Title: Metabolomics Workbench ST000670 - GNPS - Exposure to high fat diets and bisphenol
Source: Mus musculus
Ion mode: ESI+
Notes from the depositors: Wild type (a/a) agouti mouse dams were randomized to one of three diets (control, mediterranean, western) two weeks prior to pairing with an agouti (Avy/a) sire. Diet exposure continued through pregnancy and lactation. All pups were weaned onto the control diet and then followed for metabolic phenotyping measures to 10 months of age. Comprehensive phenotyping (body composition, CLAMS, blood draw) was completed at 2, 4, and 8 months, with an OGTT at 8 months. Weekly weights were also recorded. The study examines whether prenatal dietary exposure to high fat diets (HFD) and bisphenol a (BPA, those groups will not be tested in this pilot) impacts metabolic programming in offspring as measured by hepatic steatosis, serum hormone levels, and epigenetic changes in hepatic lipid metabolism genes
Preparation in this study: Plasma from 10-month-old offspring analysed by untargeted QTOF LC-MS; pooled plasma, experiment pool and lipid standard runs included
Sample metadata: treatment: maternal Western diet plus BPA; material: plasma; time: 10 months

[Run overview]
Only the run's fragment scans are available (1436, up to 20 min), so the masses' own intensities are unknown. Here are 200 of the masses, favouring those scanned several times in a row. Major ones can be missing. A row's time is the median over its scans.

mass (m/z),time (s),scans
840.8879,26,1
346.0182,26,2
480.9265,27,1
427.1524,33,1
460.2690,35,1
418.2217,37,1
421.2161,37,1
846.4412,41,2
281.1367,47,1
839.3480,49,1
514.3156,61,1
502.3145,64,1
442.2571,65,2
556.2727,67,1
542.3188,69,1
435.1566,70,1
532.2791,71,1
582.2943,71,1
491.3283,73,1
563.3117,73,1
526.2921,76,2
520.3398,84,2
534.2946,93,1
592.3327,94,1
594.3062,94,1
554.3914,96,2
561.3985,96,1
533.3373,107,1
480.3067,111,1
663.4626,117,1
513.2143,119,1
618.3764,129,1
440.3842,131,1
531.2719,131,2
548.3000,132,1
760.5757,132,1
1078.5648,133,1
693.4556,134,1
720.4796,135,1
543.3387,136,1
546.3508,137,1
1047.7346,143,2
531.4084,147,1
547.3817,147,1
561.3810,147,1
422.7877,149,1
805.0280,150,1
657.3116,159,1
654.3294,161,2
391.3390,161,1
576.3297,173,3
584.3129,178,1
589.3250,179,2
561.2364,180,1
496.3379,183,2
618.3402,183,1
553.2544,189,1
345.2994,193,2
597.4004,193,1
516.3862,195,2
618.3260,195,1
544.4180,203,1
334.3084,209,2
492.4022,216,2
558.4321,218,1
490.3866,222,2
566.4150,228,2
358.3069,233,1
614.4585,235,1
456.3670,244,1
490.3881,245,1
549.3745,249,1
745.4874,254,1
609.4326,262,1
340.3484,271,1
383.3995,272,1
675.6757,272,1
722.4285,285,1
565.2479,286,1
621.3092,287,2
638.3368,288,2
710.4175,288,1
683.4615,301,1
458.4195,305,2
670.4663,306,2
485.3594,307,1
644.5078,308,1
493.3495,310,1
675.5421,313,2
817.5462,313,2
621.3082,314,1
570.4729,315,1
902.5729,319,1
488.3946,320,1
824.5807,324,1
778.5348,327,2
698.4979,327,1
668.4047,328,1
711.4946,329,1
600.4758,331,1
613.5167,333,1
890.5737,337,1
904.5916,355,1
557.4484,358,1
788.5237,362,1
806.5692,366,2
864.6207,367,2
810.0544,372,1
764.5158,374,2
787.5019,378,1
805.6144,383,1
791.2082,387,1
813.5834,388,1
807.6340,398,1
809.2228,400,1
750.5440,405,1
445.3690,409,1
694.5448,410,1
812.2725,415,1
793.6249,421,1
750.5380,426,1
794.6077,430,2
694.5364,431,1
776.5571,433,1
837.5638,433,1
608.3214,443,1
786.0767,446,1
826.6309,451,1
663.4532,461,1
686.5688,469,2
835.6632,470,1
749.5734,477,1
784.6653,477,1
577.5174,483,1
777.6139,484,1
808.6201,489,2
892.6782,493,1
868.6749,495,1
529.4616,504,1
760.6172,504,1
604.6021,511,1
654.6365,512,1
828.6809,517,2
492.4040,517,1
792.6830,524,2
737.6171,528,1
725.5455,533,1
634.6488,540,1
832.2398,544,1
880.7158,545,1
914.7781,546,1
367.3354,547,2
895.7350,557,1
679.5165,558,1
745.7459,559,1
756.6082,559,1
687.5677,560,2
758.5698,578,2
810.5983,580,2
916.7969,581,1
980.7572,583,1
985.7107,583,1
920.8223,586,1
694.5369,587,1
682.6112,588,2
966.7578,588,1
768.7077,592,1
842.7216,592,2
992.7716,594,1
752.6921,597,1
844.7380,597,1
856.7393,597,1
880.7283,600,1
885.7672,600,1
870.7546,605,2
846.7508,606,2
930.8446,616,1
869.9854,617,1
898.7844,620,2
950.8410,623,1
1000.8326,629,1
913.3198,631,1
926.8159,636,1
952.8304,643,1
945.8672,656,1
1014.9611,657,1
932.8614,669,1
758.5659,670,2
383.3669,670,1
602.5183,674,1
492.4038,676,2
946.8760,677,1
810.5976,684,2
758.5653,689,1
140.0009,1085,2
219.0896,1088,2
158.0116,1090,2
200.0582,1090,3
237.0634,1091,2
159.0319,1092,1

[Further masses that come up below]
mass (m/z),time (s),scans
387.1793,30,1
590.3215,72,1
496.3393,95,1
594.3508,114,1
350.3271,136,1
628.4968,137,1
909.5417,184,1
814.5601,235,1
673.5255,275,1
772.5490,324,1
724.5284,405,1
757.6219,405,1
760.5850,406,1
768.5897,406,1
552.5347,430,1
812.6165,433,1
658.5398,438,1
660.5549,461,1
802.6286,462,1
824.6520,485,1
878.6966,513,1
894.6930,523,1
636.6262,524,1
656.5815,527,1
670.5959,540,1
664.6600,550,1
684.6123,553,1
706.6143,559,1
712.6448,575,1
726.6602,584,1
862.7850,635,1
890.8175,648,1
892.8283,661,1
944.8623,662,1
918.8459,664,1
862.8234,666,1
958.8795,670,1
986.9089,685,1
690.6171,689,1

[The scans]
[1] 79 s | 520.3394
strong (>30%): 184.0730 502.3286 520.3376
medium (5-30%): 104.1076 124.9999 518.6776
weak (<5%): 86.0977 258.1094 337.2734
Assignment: Fragments are those of a lysophosphatidylcholine. Mass fits LPC 18:2, C26H50NO7P, as [M+H]+.
Peak formulas, by exact mass: 104.1076 = C5H14NO+; 124.9999 = C2H6O4P+; 184.0730 = C5H15NO4P+; 258.1094 = C8H21NO6P+; 337.2734 = C21H37O3+; 502.3286 = C26H49NO6P+ (H2O lost); 520.3376 = C26H51NO7P+ precursor

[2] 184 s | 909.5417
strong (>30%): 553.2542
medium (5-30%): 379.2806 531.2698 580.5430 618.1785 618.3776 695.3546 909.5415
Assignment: Tentatively the lipid PI 38:4 (C47H83O13P, [M+Na]+).
Peak formulas, by exact mass: 379.2806 = C21H40NaO4+; 618.3776 = C35H54O9+•; 695.3546 = C34H57NaO11P+; 909.5415 = C47H83NaO13P+ precursor

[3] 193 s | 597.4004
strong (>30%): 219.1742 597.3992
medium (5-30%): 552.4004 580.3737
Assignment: Tentatively Cn1c(=O)n(Cc2cc(C(C)(C)C)c(O)c(C(C)(C)C)c2)c(=O)n(Cc2cc(C(C)(C)C)c(O)c(C(C)(C)C)c2)c1=O (C34H49N3O5, [M+NH4]+). This ion alone may not settle the call.
Peak formulas, by exact mass: 219.1742 = C15H23O+; 552.4004 = C33H52N4O3+•; 580.3737 = C34H50N3O5+ (NH3 lost); 597.3992 = C34H53N4O5+ precursor

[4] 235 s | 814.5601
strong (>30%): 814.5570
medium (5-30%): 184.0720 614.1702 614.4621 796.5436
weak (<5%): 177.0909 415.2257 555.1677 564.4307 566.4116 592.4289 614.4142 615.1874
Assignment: Probably PC 36:4;O2, C44H80NO10P, as [M+H]+.
Peak formulas, by exact mass: 177.0909 = C11H13O2+; 184.0720 = C5H15NO4P+; 796.5436 = C44H79NO9P+ (H2O lost); 814.5570 = C44H81NO10P+ precursor

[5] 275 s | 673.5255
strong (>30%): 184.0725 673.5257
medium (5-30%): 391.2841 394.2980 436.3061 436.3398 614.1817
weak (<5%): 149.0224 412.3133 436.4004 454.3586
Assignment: Fragments are those of a sphingomyelin. Mass fits SM 32:2;O2, C37H73N2O6P, as [M+H]+.
Peak formulas, by exact mass: 149.0224 = C8H5O3+; 184.0725 = C5H15NO4P+; 673.5257 = C37H74N2O6P+ precursor

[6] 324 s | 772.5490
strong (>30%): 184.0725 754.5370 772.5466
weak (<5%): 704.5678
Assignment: Tentatively the lipid PC 34:3;O (C42H78NO9P, [M+H]+). A better scan would help confirm this.
Peak formulas, by exact mass: 184.0725 = C5H15NO4P+; 754.5370 = C42H77NO8P+ (H2O lost); 772.5466 = C42H79NO9P+ precursor

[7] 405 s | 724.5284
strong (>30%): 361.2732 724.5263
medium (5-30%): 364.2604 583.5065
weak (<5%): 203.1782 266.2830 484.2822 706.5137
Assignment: Tentatively the lipid PE O-36:5 (C41H74NO7P, [M+H]+).
Peak formulas, by exact mass: 203.1782 = C15H23+; 266.2830 = C18H36N+; 361.2732 = C23H37O3+; 364.2604 = C18H39NO4P+; 484.2822 = C25H43NO6P+; 583.5065 = C39H67O3+; 706.5137 = C41H73NO6P+ (H2O lost); 724.5263 = C41H75NO7P+ precursor

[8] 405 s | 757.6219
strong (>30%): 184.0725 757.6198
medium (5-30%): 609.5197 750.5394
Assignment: sphingomyelin; SM 38:2;O2; C43H85N2O6P; [M+H]+.
Peak formulas, by exact mass: 184.0725 = C5H15NO4P+; 757.6198 = C43H86N2O6P+ precursor

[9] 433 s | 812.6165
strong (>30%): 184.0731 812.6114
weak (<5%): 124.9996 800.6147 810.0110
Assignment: PC 38:3, C46H86NO8P, [M+H]+; phosphatidylcholine by its class-specific fragments.
Peak formulas, by exact mass: 124.9996 = C2H6O4P+; 184.0731 = C5H15NO4P+; 812.6114 = C46H87NO8P+ precursor

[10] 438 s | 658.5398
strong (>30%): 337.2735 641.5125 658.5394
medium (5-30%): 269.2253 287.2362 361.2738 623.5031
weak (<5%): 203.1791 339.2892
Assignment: The fragments point to diacylglycerol: DG 18:2_20:4, C41H68O5, [M+NH4]+.
Peak formulas, by exact mass: 203.1791 = C15H23+; 269.2253 = C20H29+; 287.2362 = C20H31O+; 337.2735 = C21H37O3+; 339.2892 = C21H39O3+; 361.2738 = C23H37O3+; 623.5031 = C41H67O4+ (H2O + NH3 lost); 641.5125 = C41H69O5+ (NH3 lost); 658.5394 = C41H72NO5+ precursor

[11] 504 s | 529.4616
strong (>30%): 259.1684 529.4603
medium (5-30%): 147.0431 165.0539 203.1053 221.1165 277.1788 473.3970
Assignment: Tentatively CCCCCCCCCCCCCCCCCCOC(=O)C=Cc1cc(C(C)(C)C)c(O)c(C(C)(C)C)c1 or a related isomer (C35H60O3, [M+H]+). Class: Fatty Acyls.
Peak formulas, by exact mass: 147.0431 = C9H7O2+; 165.0539 = C9H9O3+; 203.1053 = C13H15O2+; 221.1165 = C13H17O3+; 259.1684 = C17H23O2+; 277.1788 = C17H25O3+; 473.3970 = C31H53O3+ (C4H8 lost); 529.4603 = C35H61O3+ precursor

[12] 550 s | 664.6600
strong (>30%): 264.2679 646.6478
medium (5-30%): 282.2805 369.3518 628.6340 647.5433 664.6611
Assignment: Fragments are those of a ceramide. Mass fits Cer 18:1;O2/25:0, C43H85NO3, as [M+H]+.
Peak formulas, by exact mass: 264.2679 = C18H34N+; 646.6478 = C43H84NO2+ (H2O lost); 664.6611 = C43H86NO3+ precursor

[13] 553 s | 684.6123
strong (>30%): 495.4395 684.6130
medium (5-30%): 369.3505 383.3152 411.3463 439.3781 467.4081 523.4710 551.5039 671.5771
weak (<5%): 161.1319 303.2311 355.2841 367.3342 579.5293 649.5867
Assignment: Level 3: TG 38:0 | C41H78O6 | [M+NH4]+.
Peak formulas, by exact mass: 161.1319 = C12H17+; 303.2311 = C20H31O2+; 355.2841 = C21H39O4+; 367.3342 = C27H43+; 369.3505 = C27H45+; 383.3152 = C23H43O4+; 411.3463 = C25H47O4+; 439.3781 = C27H51O4+; 467.4081 = C29H55O4+; 495.4395 = C31H59O4+; 523.4710 = C33H63O4+; 551.5039 = C35H67O4+; 684.6130 = C41H82NO6+ precursor

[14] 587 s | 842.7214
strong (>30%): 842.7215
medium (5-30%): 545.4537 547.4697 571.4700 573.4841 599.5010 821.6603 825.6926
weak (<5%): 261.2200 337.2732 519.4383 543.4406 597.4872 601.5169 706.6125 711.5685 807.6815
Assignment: [M+NH4]+ of TG 50:5, C53H92O6 (rule-based lipid annotation).
Peak formulas, by exact mass: 261.2200 = C18H29O+; 337.2732 = C21H37O3+; 519.4383 = C33H59O4+; 543.4406 = C35H59O4+; 545.4537 = C35H61O4+; 547.4697 = C35H63O4+; 571.4700 = C37H63O4+; 573.4841 = C37H65O4+; 597.4872 = C39H65O4+; 599.5010 = C39H67O4+; 601.5169 = C39H69O4+; 807.6815 = C53H91O5+ (H2O + NH3 lost); 825.6926 = C53H93O6+ (NH3 lost); 842.7215 = C53H96NO6+ precursor

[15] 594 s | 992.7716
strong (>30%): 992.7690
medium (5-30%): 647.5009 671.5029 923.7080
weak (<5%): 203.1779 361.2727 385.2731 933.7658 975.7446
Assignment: [M+NH4]+ of TG 62:14, C65H98O6 (rule-based lipid annotation).
Peak formulas, by exact mass: 361.2727 = C23H37O3+; 385.2731 = C25H37O3+; 647.5009 = C43H67O4+; 671.5029 = C45H67O4+; 923.7080 = C61H95O6+ (C4H7N lost); 933.7658 = C64H101O4+ (CHNO2 lost); 975.7446 = C65H99O6+ (NH3 lost); 992.7690 = C65H102NO6+ precursor

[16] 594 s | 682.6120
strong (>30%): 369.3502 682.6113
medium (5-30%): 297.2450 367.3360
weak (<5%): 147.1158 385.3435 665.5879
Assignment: [M+NH4]+ of CE 18:2;O, C45H76O3.
Peak formulas, by exact mass: 147.1158 = C11H15+; 367.3360 = C27H43+; 369.3502 = C27H45+; 665.5879 = C45H77O3+ (NH3 lost); 682.6113 = C45H80NO3+ precursor

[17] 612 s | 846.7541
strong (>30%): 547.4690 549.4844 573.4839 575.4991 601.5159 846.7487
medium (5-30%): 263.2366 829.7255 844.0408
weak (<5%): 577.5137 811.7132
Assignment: Level 3: TG 50:3 | C53H96O6 | [M+NH4]+.
Peak formulas, by exact mass: 263.2366 = C18H31O+; 547.4690 = C35H63O4+; 549.4844 = C35H65O4+; 573.4839 = C37H65O4+; 601.5159 = C39H69O4+; 811.7132 = C53H95O5+ (H2O + NH3 lost); 829.7255 = C53H97O6+ (NH3 lost); 846.7487 = C53H100NO6+ precursor

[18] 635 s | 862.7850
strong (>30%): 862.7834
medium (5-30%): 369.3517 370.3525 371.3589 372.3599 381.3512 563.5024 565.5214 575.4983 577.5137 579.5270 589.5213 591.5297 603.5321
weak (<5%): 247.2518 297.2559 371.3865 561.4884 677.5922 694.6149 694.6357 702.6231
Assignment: Lipid: TG 51:2 (C54H100O6, [M+NH4]+).
Peak formulas, by exact mass: 297.2559 = C22H33+; 369.3517 = C27H45+; 371.3865 = C24H51O2+; 381.3512 = C28H45+; 561.4884 = C36H65O4+; 563.5024 = C36H67O4+; 603.5321 = C39H71O4+; 694.6357 = C43H84NO5+; 862.7834 = C54H104NO6+ precursor

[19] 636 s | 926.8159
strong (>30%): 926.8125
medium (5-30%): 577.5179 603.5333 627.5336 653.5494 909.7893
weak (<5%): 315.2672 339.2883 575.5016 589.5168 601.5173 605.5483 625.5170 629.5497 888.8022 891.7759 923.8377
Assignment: [M+NH4]+ of TG 56:5, C59H104O6 (rule-based lipid annotation). Only the total of carbons and double bonds is known.
Peak formulas, by exact mass: 315.2672 = C22H35O+; 339.2883 = C21H39O3+; 575.5016 = C37H67O4+; 577.5179 = C37H69O4+; 589.5168 = C38H69O4+; 601.5173 = C39H69O4+; 603.5333 = C39H71O4+; 605.5483 = C39H73O4+; 625.5170 = C41H69O4+; 627.5336 = C41H71O4+; 629.5497 = C41H73O4+; 653.5494 = C43H73O4+; 888.8022 = C56H106NO6+ (C3H2 lost); 891.7759 = C59H103O5+ (H2O + NH3 lost); 909.7893 = C59H105O6+ (NH3 lost); 926.8125 = C59H108NO6+ precursor

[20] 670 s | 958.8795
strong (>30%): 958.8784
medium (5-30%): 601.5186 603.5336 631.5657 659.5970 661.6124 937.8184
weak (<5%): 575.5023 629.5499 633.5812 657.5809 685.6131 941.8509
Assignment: Level 3: TG 58:3 | C61H112O6 | [M+NH4]+. Sum composition; the individual chains are not resolved.
Peak formulas, by exact mass: 575.5023 = C37H67O4+; 601.5186 = C39H69O4+; 603.5336 = C39H71O4+; 629.5499 = C41H73O4+; 631.5657 = C41H75O4+; 633.5812 = C41H77O4+; 657.5809 = C43H77O4+; 659.5970 = C43H79O4+; 661.6124 = C43H81O4+; 685.6131 = C45H81O4+; 941.8509 = C61H113O6+ (NH3 lost); 958.8784 = C61H116NO6+ precursor

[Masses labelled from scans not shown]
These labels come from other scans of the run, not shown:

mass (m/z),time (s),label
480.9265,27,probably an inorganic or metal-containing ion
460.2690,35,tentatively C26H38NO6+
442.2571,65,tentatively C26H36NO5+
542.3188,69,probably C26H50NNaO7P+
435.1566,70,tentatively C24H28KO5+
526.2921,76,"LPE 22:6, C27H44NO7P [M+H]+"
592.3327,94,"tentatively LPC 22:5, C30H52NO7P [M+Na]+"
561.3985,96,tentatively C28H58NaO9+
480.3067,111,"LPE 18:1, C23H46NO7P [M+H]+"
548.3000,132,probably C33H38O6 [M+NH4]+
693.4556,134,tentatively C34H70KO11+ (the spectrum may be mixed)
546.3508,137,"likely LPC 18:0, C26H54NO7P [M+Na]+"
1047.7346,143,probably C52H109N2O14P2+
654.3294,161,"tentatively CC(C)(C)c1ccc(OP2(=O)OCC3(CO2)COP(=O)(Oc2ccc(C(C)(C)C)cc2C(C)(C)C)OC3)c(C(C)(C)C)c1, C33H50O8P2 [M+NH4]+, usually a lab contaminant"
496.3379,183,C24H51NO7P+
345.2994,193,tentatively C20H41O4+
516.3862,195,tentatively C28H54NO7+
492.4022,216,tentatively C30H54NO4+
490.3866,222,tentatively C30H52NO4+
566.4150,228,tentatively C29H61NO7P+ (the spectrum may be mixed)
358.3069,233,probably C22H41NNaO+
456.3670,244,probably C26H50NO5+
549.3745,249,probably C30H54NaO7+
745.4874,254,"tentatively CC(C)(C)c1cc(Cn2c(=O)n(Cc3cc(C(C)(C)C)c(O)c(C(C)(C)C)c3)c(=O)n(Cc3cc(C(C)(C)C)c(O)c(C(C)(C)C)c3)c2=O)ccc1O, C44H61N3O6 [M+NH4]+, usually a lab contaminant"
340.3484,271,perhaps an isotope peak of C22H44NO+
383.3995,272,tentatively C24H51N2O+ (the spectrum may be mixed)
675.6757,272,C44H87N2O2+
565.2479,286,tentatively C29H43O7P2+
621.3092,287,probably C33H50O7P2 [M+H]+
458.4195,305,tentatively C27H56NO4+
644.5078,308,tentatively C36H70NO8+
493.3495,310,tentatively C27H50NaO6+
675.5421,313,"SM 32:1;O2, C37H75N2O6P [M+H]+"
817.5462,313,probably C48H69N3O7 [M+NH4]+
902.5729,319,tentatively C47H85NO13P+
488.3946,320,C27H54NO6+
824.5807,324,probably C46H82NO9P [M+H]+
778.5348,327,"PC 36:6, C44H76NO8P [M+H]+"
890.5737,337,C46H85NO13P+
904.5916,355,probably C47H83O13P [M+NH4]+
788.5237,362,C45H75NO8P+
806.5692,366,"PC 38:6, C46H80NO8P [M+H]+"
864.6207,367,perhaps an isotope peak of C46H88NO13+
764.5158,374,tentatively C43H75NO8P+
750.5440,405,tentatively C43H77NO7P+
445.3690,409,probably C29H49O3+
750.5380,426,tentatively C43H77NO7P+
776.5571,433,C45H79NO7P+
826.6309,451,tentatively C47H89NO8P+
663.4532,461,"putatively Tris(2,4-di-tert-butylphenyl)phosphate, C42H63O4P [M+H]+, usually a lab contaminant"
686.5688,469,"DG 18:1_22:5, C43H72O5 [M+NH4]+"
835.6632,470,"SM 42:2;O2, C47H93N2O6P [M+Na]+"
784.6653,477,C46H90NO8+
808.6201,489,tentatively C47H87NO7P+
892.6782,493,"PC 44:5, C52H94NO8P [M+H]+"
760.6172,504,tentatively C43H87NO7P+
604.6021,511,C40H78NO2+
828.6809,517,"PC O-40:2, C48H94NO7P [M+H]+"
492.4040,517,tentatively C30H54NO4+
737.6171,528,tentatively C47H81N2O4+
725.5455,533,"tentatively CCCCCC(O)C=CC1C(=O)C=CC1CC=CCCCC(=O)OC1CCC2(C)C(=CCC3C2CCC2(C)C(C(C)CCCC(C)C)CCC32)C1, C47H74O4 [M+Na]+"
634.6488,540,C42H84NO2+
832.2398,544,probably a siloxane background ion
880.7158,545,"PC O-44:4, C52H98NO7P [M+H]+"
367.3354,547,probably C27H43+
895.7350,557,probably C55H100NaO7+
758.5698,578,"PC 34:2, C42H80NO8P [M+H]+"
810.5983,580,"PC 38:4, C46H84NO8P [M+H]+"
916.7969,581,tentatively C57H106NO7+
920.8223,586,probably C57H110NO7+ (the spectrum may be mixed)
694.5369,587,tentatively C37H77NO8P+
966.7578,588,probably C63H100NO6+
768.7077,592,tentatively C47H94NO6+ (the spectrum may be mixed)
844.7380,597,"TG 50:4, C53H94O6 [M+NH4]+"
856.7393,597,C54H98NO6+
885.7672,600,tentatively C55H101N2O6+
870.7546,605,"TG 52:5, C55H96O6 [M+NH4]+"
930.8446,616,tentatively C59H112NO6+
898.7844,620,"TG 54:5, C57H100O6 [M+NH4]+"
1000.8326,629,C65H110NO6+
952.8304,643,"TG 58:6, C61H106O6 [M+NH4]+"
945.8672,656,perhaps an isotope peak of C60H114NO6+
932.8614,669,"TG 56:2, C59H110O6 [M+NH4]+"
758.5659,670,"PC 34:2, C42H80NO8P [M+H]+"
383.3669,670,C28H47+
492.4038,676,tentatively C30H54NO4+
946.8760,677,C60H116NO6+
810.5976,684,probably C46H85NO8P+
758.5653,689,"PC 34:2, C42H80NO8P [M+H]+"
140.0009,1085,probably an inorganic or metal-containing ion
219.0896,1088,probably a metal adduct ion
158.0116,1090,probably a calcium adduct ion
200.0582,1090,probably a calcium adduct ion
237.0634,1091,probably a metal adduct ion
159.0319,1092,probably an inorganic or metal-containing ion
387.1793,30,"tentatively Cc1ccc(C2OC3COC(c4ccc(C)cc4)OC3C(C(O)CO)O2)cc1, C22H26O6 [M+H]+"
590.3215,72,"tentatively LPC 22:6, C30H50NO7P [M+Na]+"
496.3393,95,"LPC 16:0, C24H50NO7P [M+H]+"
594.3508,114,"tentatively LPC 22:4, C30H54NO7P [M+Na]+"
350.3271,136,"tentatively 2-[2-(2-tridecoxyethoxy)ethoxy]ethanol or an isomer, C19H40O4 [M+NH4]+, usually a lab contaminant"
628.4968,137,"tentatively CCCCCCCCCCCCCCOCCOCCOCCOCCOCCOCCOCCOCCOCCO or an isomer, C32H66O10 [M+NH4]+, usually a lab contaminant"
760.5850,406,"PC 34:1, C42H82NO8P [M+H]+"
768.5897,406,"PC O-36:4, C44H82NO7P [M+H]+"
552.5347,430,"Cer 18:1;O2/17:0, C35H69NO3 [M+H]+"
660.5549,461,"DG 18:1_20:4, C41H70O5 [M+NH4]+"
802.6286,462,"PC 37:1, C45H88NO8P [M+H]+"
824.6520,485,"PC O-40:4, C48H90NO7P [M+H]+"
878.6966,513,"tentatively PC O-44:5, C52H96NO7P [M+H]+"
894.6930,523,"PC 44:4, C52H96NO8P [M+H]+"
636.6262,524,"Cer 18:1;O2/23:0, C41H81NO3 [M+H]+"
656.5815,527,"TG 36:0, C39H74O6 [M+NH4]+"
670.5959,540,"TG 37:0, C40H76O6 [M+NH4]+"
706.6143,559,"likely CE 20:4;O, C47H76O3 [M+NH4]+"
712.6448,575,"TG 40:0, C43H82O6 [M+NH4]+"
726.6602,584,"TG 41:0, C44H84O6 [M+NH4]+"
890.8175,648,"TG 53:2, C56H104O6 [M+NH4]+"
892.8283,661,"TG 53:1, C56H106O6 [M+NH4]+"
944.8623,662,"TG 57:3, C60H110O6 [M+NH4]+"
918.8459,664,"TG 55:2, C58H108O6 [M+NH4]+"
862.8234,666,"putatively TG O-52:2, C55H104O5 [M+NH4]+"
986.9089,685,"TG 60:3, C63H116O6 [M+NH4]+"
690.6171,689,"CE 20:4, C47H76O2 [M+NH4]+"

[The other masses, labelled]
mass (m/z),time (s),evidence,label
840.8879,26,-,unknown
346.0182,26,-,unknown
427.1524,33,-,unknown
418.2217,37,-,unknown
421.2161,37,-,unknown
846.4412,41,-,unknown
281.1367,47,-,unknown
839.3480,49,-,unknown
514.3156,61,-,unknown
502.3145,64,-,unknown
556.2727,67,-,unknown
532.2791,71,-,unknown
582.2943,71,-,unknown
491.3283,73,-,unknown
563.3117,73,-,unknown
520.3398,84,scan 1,"LPC 18:2, C26H50NO7P [M+H]+"
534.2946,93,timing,probably [M+K]+ of the molecule that gives 496.3393 (LPC 16:0)
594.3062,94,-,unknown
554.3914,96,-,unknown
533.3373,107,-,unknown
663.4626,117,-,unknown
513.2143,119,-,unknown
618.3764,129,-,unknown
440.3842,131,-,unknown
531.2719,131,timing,probably [M+H]+ of the molecule that gives 548.3000 (C33H38O6)
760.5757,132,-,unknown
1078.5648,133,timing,probably [2M+NH4]+ of the molecule that gives 548.3000 (C33H38O6)
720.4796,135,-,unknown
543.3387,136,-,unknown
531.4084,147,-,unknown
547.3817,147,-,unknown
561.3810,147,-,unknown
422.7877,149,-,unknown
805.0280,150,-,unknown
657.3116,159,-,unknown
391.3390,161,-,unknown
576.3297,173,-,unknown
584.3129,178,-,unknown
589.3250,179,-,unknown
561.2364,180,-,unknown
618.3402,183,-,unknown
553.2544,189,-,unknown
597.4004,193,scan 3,"tentatively Cn1c(=O)n(Cc2cc(C(C)(C)C)c(O)c(C(C)(C)C)c2)c(=O)n(Cc2cc(C(C)(C)C)c(O)c(C(C)(C)C)c2)c1=O, C34H49N3O5 [M+NH4]+, usually a lab contaminant"
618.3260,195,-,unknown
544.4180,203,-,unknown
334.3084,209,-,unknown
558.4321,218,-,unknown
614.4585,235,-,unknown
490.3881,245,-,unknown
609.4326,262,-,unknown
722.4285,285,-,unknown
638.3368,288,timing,probably [M+NH4]+ of the molecule that gives 621.3092 (C33H50O7P2)
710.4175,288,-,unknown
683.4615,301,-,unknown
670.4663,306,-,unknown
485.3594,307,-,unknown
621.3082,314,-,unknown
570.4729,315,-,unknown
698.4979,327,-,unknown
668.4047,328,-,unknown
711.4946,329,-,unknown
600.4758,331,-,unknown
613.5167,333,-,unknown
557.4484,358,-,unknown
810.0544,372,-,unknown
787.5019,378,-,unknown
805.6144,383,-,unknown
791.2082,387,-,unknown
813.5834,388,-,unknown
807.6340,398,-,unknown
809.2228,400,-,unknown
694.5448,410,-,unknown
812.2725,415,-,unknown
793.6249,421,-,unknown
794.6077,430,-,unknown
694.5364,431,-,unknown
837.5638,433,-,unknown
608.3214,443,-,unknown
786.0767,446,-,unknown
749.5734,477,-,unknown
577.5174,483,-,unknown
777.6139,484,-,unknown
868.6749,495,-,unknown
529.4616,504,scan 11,"tentatively CCCCCCCCCCCCCCCCCCOC(=O)C=Cc1cc(C(C)(C)C)c(O)c(C(C)(C)C)c1 or an isomer, C35H60O3 [M+H]+, usually a lab contaminant"
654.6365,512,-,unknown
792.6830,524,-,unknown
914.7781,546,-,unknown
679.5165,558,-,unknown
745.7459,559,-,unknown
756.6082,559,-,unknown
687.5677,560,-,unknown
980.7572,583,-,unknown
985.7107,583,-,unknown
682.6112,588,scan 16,"CE 18:2;O, C45H76O3 [M+NH4]+"
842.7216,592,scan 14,"TG 50:5, C53H92O6 [M+NH4]+"
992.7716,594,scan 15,"TG 62:14, C65H98O6 [M+NH4]+"
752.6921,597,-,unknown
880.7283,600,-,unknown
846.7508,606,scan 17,"TG 50:3, C53H96O6 [M+NH4]+"
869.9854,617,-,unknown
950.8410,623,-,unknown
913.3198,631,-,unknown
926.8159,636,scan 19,"TG 56:5, C59H104O6 [M+NH4]+"
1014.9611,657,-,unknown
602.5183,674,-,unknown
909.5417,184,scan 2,"tentatively PI 38:4, C47H83O13P [M+Na]+"
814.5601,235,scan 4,"likely PC 36:4;O2, C44H80NO10P [M+H]+"
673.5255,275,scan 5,"SM 32:2;O2, C37H73N2O6P [M+H]+"
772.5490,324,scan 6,"tentatively PC 34:3;O, C42H78NO9P [M+H]+"
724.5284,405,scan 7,"tentatively PE O-36:5, C41H74NO7P [M+H]+"
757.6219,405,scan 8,"SM 38:2;O2, C43H85N2O6P [M+H]+"
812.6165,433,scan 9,"PC 38:3, C46H86NO8P [M+H]+"
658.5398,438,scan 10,"DG 18:2_20:4, C41H68O5 [M+NH4]+"
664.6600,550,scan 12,"Cer 18:1;O2/25:0, C43H85NO3 [M+H]+"
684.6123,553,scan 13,"TG 38:0, C41H78O6 [M+NH4]+"
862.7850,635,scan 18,"TG 51:2, C54H100O6 [M+NH4]+"
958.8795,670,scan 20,"TG 58:3, C61H112O6 [M+NH4]+"

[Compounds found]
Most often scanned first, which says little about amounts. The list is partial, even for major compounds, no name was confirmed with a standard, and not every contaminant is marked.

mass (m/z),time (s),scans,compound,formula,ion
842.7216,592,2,TG 50:5,C53H92O6,[M+NH4]+
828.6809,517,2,PC O-40:2,C48H94NO7P,[M+H]+
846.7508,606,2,TG 50:3,C53H96O6,[M+NH4]+
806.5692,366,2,PC 38:6,C46H80NO8P,[M+H]+
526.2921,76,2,LPE 22:6,C27H44NO7P,[M+H]+
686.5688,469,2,DG 18:1_22:5,C43H72O5,[M+NH4]+
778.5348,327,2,PC 36:6,C44H76NO8P,[M+H]+
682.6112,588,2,CE 18:2;O,C45H76O3,[M+NH4]+
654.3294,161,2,"tentatively CC(C)(C)c1ccc(OP2(=O)OCC3(CO2)COP(=O)(Oc2ccc(C(C)(C)C)cc2C(C)(C)C)OC3)c(C(C)(C)C)c1, usually a lab contaminant",C33H50O8P2,[M+NH4]+
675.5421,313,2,SM 32:1;O2,C37H75N2O6P,[M+H]+
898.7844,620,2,TG 54:5,C57H100O6,[M+NH4]+
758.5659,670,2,PC 34:2,C42H80NO8P,[M+H]+
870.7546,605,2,TG 52:5,C55H96O6,[M+NH4]+
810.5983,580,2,PC 38:4,C46H84NO8P,[M+H]+
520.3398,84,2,LPC 18:2,C26H50NO7P,[M+H]+
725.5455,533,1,tentatively CCCCCC(O)C=CC1C(=O)C=CC1CC=CCCCC(=O)OC1CCC2(C)C(=CCC3C2CCC2(C)C(C(C)CCCC(C)C)CCC32)C1,C47H74O4,[M+Na]+
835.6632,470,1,SM 42:2;O2,C47H93N2O6P,[M+Na]+
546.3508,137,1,likely LPC 18:0,C26H54NO7P,[M+Na]+
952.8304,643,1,TG 58:6,C61H106O6,[M+NH4]+
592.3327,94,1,tentatively LPC 22:5,C30H52NO7P,[M+Na]+
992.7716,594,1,TG 62:14,C65H98O6,[M+NH4]+
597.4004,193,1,"tentatively Cn1c(=O)n(Cc2cc(C(C)(C)C)c(O)c(C(C)(C)C)c2)c(=O)n(Cc2cc(C(C)(C)C)c(O)c(C(C)(C)C)c2)c1=O, usually a lab contaminant",C34H49N3O5,[M+NH4]+
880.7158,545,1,PC O-44:4,C52H98NO7P,[M+H]+
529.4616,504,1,"tentatively CCCCCCCCCCCCCCCCCCOC(=O)C=Cc1cc(C(C)(C)C)c(O)c(C(C)(C)C)c1 or an isomer, usually a lab contaminant",C35H60O3,[M+H]+
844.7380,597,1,TG 50:4,C53H94O6,[M+NH4]+
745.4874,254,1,"tentatively CC(C)(C)c1cc(Cn2c(=O)n(Cc3cc(C(C)(C)C)c(O)c(C(C)(C)C)c3)c(=O)n(Cc3cc(C(C)(C)C)c(O)c(C(C)(C)C)c3)c2=O)ccc1O, usually a lab contaminant",C44H61N3O6,[M+NH4]+
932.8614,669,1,TG 56:2,C59H110O6,[M+NH4]+
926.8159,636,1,TG 56:5,C59H104O6,[M+NH4]+
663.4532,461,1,"putatively Tris(2,4-di-tert-butylphenyl)phosphate, usually a lab contaminant",C42H63O4P,[M+H]+
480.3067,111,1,LPE 18:1,C23H46NO7P,[M+H]+
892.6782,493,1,PC 44:5,C52H94NO8P,[M+H]+
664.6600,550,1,Cer 18:1;O2/25:0,C43H85NO3,[M+H]+
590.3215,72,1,tentatively LPC 22:6,C30H50NO7P,[M+Na]+
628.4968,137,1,"tentatively CCCCCCCCCCCCCCOCCOCCOCCOCCOCCOCCOCCOCCOCCO or an isomer, usually a lab contaminant",C32H66O10,[M+NH4]+
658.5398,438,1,DG 18:2_20:4,C41H68O5,[M+NH4]+
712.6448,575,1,TG 40:0,C43H82O6,[M+NH4]+
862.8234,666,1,putatively TG O-52:2,C55H104O5,[M+NH4]+
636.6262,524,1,Cer 18:1;O2/23:0,C41H81NO3,[M+H]+
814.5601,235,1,likely PC 36:4;O2,C44H80NO10P,[M+H]+
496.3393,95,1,LPC 16:0,C24H50NO7P,[M+H]+
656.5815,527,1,TG 36:0,C39H74O6,[M+NH4]+
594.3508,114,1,tentatively LPC 22:4,C30H54NO7P,[M+Na]+
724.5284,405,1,tentatively PE O-36:5,C41H74NO7P,[M+H]+
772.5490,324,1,tentatively PC 34:3;O,C42H78NO9P,[M+H]+
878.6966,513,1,tentatively PC O-44:5,C52H96NO7P,[M+H]+
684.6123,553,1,TG 38:0,C41H78O6,[M+NH4]+
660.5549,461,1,DG 18:1_20:4,C41H70O5,[M+NH4]+
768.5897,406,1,PC O-36:4,C44H82NO7P,[M+H]+
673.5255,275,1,SM 32:2;O2,C37H73N2O6P,[M+H]+
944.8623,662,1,TG 57:3,C60H110O6,[M+NH4]+
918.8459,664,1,TG 55:2,C58H108O6,[M+NH4]+
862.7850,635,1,TG 51:2,C54H100O6,[M+NH4]+
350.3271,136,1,"tentatively 2-[2-(2-tridecoxyethoxy)ethoxy]ethanol or an isomer, usually a lab contaminant",C19H40O4,[M+NH4]+
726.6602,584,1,TG 41:0,C44H84O6,[M+NH4]+
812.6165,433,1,PC 38:3,C46H86NO8P,[M+H]+
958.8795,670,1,TG 58:3,C61H112O6,[M+NH4]+
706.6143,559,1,likely CE 20:4;O,C47H76O3,[M+NH4]+
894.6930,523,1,PC 44:4,C52H96NO8P,[M+H]+
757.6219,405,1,SM 38:2;O2,C43H85N2O6P,[M+H]+
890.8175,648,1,TG 53:2,C56H104O6,[M+NH4]+
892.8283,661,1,TG 53:1,C56H106O6,[M+NH4]+
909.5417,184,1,tentatively PI 38:4,C47H83O13P,[M+Na]+
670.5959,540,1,TG 37:0,C40H76O6,[M+NH4]+
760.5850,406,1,PC 34:1,C42H82NO8P,[M+H]+
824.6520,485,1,PC O-40:4,C48H90NO7P,[M+H]+
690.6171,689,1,CE 20:4,C47H76O2,[M+NH4]+
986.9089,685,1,TG 60:3,C63H116O6,[M+NH4]+
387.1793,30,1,tentatively Cc1ccc(C2OC3COC(c4ccc(C)cc4)OC3C(C(O)CO)O2)cc1,C22H26O6,[M+H]+
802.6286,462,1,PC 37:1,C45H88NO8P,[M+H]+
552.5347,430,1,Cer 18:1;O2/17:0,C35H69NO3,[M+H]+